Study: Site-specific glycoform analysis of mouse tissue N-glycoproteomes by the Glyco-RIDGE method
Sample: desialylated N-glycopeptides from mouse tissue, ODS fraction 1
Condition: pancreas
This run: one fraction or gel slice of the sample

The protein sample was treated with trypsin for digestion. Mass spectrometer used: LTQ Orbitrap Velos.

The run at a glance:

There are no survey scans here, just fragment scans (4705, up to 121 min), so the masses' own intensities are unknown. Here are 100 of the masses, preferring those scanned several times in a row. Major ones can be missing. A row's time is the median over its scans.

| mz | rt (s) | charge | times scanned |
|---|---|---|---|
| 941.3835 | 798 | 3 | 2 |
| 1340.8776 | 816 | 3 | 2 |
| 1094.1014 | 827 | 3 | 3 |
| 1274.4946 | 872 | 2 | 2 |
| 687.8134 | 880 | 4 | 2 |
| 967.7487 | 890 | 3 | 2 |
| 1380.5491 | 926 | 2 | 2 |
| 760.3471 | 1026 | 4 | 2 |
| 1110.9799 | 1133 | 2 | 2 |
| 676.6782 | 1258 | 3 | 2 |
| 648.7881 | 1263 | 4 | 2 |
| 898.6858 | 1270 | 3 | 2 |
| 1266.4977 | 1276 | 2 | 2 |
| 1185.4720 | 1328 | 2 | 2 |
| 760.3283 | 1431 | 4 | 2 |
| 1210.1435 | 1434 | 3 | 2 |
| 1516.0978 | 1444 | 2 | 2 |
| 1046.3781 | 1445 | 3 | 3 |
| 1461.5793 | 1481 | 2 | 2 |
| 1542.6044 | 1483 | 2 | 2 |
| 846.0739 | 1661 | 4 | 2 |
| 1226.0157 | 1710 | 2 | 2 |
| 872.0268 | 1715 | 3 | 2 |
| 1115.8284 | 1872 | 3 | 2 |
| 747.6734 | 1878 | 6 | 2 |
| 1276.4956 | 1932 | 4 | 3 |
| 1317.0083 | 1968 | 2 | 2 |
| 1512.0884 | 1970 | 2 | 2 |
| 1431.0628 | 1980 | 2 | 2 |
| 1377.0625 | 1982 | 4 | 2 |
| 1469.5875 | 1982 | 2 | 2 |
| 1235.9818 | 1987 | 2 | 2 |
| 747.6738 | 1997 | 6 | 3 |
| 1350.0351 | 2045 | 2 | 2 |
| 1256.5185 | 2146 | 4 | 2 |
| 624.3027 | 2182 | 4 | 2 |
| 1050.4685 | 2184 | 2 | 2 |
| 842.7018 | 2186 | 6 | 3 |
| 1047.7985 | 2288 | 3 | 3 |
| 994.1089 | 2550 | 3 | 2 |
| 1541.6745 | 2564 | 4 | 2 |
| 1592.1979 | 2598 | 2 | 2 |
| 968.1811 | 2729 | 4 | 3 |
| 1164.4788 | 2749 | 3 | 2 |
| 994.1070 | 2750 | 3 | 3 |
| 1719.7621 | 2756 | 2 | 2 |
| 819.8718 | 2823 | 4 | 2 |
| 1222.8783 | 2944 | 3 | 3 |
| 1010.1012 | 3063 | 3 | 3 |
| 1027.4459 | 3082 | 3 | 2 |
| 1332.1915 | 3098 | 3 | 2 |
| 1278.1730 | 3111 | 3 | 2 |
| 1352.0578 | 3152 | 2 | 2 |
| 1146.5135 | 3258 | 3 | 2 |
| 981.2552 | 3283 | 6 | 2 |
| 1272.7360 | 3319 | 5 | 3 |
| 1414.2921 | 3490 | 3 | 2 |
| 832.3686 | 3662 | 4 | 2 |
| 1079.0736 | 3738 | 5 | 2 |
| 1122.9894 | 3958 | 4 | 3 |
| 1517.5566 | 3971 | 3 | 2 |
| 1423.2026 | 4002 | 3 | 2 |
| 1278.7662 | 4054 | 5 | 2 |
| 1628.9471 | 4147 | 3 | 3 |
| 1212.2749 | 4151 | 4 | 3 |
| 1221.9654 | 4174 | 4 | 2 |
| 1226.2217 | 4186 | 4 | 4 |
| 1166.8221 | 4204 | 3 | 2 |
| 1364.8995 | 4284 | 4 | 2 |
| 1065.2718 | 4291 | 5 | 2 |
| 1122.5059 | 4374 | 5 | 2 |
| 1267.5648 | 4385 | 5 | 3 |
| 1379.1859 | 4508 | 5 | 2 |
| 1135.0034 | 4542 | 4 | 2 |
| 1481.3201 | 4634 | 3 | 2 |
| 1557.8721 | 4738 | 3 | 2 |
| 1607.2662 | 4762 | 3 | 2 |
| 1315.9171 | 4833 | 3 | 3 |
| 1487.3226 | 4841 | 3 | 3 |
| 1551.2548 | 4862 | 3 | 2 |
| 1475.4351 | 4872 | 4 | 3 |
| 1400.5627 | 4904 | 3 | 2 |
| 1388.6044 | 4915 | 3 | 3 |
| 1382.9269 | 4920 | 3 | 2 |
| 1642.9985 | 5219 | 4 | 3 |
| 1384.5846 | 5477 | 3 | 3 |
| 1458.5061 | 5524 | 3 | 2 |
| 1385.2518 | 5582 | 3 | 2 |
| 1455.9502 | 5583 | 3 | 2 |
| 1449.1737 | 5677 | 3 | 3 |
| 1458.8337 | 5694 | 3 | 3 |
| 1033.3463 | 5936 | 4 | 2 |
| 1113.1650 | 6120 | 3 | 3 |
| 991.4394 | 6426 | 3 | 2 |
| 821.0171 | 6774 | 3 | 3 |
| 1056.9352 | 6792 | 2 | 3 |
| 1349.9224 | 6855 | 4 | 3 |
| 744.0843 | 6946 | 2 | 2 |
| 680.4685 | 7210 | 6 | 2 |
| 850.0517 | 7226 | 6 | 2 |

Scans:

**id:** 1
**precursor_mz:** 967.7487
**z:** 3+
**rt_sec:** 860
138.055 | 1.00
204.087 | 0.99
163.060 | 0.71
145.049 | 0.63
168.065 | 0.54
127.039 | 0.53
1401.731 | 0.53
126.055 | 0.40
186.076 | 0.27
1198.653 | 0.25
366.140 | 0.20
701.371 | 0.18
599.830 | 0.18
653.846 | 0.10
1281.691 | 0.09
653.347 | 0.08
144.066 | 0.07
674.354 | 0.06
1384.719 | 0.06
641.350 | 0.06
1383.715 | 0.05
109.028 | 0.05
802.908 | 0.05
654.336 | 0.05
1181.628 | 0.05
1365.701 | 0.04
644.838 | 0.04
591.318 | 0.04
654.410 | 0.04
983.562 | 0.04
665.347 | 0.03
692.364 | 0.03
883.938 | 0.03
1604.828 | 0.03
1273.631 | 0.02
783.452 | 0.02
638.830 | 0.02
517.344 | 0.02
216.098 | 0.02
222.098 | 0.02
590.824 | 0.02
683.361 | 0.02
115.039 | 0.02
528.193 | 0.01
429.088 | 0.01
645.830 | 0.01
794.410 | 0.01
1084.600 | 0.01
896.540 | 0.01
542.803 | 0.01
Candidate peptides:
1) N[Glycan:HexNAc2Hex8]TSLEHTRLK - fairly high, 90%
Protein: Protein disulfide-isomerase TMX3 (Tmx3, Q8BXZ1)
What each peak is: 517.34 (y4); 654.41 (y5); 783.45 (y6); 896.54 (y7); 983.56 (y8); 1084.60 (y9); 542.80 (y9++); 216.10 (b2); 138.06 (HexNAc fragment oxonium); 144.07 (HexNAc fragment oxonium); 168.07 (HexNAc-2H2O oxonium); 186.08 (HexNAc-H2O oxonium); 204.09 (HexNAc oxonium); 366.14 (HexHexNAc oxonium); 528.19 (Hex2HexNAc oxonium); 599.83 (Y0++); 701.37 (Y1++); 802.91 (Y2++); 883.94 (Y3++); 1198.65 (Y0); 1401.73 (Y1); 1604.83 (Y2)

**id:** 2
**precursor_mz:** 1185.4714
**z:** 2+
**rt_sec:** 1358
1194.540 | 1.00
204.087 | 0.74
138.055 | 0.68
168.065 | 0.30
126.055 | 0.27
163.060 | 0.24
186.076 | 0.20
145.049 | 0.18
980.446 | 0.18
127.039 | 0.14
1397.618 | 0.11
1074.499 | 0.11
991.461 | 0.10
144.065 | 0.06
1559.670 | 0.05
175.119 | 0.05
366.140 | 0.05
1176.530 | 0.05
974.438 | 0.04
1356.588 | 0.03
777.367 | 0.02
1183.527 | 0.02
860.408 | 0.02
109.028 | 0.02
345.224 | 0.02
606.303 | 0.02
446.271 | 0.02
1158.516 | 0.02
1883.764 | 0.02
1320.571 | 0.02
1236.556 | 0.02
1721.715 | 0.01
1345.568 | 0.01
Candidate peptides:
1) VDGN[Glycan:HexNAc2Hex6]C[Carbamidomethyl]TGLR - fairly high, 90%
Protein: Pancreatic alpha-amylase 2a5 (Amy2a5, P00688)
What each peak is: 175.12 (y1); 345.22 (y3); 446.27 (y4); 606.30 (y5); 777.37 (y7); 138.06 (HexNAc fragment oxonium); 144.07 (HexNAc fragment oxonium); 168.07 (HexNAc-2H2O oxonium); 186.08 (HexNAc-H2O oxonium); 204.09 (HexNAc oxonium); 366.14 (HexHexNAc oxonium); 991.46 (Y0); 1194.54 (Y1); 1397.62 (Y2); 1559.67 (Y3); 1721.72 (Y4); 1883.76 (Y5)

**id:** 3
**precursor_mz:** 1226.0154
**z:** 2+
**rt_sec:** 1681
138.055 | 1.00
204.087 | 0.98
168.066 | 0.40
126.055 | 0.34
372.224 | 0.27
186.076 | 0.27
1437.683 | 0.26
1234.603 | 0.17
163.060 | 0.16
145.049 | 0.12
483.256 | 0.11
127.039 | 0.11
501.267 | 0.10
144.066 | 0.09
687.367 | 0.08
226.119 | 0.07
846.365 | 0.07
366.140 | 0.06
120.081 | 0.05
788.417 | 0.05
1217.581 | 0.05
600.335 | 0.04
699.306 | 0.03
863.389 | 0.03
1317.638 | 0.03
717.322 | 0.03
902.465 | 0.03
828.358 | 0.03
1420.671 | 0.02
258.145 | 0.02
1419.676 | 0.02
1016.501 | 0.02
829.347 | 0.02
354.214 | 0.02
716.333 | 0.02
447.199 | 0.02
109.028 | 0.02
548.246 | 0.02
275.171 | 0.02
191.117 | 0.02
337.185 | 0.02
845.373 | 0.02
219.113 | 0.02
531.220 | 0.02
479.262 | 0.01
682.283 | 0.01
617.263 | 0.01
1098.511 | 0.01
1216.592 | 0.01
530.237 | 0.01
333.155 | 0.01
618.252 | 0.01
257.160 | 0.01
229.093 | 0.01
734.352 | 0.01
Candidate peptides:
1) FANNTSVEPQK, carrying an N-glycan of composition HexNAc2Hex5 (+1216.423 Da) at an undetermined site - fairly high, 90%
Protein: Inactive pancreatic lipase-related protein 1 (Pnliprp1, Q5BKQ4)
What each peak is: 275.17 (y2); 372.22 (y3); 501.27 (y4); 600.34 (y5); 687.37 (y6); 788.42 (y7); 902.47 (y8); 1016.50 (y9); 219.11 (b2); 333.16 (b3); 447.20 (b4); 548.25 (b5); 734.35 (b7); 863.39 (b8); 257.16 (y2-H2O); 258.15 (y2-NH3); 354.21 (y3-H2O); 483.26 (y4-H2O); 530.24 (b5-H2O); 531.22 (b5-NH3); 617.26 (b6-H2O); 618.25 (b6-NH3); 716.33 (b7-H2O); 717.32 (b7-NH3); 845.37 (b8-H2O); 846.37 (b8-NH3); 191.12 (a2); 138.06 (HexNAc fragment oxonium); 144.07 (HexNAc fragment oxonium); 168.07 (HexNAc-2H2O oxonium); 186.08 (HexNAc-H2O oxonium); 204.09 (HexNAc oxonium); 366.14 (HexHexNAc oxonium); 1234.60 (Y0); 1437.68 (Y1); 226.12 (internal-PQ); 229.09 (internal-NN); 120.08 (Imm-F)

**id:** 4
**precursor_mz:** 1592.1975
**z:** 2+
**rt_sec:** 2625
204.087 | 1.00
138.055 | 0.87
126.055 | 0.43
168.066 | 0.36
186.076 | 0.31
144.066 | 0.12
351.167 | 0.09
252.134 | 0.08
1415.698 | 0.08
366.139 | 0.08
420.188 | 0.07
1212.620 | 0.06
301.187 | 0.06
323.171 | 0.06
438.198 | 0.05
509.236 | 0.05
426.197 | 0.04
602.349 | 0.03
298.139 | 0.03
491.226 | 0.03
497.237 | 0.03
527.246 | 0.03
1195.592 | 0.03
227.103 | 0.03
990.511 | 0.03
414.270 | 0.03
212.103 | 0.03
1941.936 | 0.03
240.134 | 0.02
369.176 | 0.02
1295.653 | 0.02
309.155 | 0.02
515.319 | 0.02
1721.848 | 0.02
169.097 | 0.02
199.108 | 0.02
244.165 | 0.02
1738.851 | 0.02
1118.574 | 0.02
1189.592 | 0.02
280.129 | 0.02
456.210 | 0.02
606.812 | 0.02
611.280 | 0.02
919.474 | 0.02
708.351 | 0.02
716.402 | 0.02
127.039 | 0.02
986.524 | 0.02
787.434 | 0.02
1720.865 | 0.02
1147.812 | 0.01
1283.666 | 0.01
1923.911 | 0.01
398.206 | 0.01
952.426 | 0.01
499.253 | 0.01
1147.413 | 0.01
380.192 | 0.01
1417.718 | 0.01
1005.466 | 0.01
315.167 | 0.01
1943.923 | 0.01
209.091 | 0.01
Candidate peptides:
1) EPAASAPEAQANSTLGPK with an N-glycan of about 1445 Da, composition not settled - fairly high, 90%
Protein: Protein disulfide-isomerase A2 (Pdia2, D3Z6P0)
What each peak is: 244.17 (y2); 301.19 (y3); 414.27 (y4); 515.32 (y5); 602.35 (y6); 787.43 (y8); 986.52 (y10); 1212.62 (y12); 606.81 (y12++); 1283.67 (y13); 227.10 (b2); 298.14 (b3); 369.18 (b4); 456.21 (b5); 527.25 (b6); 952.43 (b10); 1195.59 (y12-NH3); 209.09 (b2-H2O); 280.13 (b3-H2O); 351.17 (b4-H2O); 438.20 (b5-H2O); 509.24 (b6-H2O); 1005.47 (b11-H2O); 199.11 (a2); 499.25 (a6); 138.06 (HexNAc fragment oxonium); 144.07 (HexNAc fragment oxonium); 168.07 (HexNAc-2H2O oxonium); 186.08 (HexNAc-H2O oxonium); 204.09 (HexNAc oxonium); 366.14 (HexHexNAc oxonium); 1738.85 (Y0); 1941.94 (Y1); 169.10 (internal-PA); 240.13 (internal-PAA); 426.20 (internal-PEAQ); 497.24 (internal-PEAQA); 611.28 (internal-PEAQAN)

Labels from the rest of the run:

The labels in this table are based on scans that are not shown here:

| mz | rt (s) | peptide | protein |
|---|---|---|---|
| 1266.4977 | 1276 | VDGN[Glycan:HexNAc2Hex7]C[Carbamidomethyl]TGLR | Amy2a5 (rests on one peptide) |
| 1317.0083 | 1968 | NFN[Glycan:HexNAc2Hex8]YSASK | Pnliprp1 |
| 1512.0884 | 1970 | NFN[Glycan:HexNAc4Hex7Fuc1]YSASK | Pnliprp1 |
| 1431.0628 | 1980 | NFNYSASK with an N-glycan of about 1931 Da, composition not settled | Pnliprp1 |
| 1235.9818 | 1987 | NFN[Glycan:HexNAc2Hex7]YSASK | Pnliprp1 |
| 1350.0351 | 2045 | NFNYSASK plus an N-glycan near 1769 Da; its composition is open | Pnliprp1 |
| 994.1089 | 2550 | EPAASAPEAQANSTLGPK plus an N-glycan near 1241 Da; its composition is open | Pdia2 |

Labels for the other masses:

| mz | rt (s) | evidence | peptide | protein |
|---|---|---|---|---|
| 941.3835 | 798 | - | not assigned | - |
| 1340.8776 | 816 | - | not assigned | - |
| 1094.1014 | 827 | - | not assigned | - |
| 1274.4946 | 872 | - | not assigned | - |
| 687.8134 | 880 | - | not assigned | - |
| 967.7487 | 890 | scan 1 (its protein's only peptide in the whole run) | N[Glycan:HexNAc2Hex8]TSLEHTRLK | Tmx3 (rests on one peptide) |
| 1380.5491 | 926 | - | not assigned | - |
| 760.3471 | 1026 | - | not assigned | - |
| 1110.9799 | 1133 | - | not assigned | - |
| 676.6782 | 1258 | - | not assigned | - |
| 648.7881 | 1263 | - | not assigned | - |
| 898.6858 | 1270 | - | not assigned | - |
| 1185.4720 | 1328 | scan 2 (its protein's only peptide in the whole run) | VDGN[Glycan:HexNAc2Hex6]C[Carbamidomethyl]TGLR | Amy2a5 (rests on one peptide) |
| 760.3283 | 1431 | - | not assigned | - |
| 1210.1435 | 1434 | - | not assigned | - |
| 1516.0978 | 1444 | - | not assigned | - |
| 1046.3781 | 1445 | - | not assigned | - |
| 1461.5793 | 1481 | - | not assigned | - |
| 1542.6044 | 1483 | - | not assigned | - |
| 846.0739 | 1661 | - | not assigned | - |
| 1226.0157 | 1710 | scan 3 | FANNTSVEPQK + an N-glycan of composition HexNAc2Hex5 (+1216.423 Da) (site open) | Pnliprp1 |
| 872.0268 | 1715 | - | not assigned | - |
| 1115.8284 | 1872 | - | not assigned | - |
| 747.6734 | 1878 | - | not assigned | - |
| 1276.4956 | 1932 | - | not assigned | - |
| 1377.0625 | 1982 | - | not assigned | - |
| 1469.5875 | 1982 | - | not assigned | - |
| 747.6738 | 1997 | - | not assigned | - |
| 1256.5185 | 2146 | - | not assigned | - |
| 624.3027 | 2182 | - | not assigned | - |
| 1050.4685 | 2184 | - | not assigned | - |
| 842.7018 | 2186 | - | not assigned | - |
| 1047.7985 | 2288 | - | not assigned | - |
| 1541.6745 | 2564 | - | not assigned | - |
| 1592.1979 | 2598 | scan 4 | EPAASAPEAQANSTLGPK, glycosylated (about 1445 Da of glycan, composition uncertain) | Pdia2 |
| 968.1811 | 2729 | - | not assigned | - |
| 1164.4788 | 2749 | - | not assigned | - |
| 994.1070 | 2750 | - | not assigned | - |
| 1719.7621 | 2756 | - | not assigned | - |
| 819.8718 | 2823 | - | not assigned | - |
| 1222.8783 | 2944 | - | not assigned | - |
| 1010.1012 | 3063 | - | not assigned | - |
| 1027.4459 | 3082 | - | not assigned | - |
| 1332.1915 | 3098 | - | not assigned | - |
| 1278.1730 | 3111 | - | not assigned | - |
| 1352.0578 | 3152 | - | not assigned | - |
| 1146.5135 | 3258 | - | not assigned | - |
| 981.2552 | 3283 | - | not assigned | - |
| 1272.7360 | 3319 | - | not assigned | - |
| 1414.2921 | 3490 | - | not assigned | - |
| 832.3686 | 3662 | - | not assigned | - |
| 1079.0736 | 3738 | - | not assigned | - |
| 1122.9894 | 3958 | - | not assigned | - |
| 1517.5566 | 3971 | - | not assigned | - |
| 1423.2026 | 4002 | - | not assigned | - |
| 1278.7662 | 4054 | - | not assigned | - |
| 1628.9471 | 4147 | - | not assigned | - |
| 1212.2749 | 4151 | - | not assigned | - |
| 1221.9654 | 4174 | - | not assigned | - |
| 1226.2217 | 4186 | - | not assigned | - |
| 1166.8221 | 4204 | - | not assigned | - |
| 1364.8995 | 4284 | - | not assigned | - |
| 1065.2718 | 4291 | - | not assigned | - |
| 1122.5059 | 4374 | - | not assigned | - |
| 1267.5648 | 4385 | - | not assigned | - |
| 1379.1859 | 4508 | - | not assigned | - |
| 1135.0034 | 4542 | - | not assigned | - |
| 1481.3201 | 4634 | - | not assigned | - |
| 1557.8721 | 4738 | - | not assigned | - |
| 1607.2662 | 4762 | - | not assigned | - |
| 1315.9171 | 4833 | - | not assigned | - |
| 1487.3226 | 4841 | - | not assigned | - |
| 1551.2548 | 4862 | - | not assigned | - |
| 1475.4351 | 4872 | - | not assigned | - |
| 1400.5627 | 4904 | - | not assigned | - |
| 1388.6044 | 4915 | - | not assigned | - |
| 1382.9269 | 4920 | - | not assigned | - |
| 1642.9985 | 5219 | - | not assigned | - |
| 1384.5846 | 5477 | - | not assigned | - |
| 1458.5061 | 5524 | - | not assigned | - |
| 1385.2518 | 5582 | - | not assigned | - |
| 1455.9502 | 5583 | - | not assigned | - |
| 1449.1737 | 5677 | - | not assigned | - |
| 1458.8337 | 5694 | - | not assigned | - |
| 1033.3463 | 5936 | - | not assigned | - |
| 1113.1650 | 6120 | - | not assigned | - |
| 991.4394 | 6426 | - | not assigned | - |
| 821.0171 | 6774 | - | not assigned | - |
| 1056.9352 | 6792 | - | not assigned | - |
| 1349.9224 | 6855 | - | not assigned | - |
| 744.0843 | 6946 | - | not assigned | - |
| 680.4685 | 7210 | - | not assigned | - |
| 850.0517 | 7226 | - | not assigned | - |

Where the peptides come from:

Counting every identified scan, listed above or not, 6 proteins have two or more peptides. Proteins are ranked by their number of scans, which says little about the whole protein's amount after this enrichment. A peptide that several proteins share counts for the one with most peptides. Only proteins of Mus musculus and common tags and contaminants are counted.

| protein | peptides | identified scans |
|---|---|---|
| Protein disulfide-isomerase A2 (Pdia2, D3Z6P0) | 3 | 167 |
| Inactive pancreatic lipase-related protein 1 (Pnliprp1, Q5BKQ4) | 2 | 80 |
| Afamin (Afm, O89020) | 2 | 8 |
| Laminin subunit alpha-2 (Lama2, Q60675) | 4 | 7 |
| Protein O-glucosyltransferase 1 (Poglut1, Q8BYB9) | 2 | 5 |
| Mucin-2 (Muc2, Q80Z19) | 2 | 3 |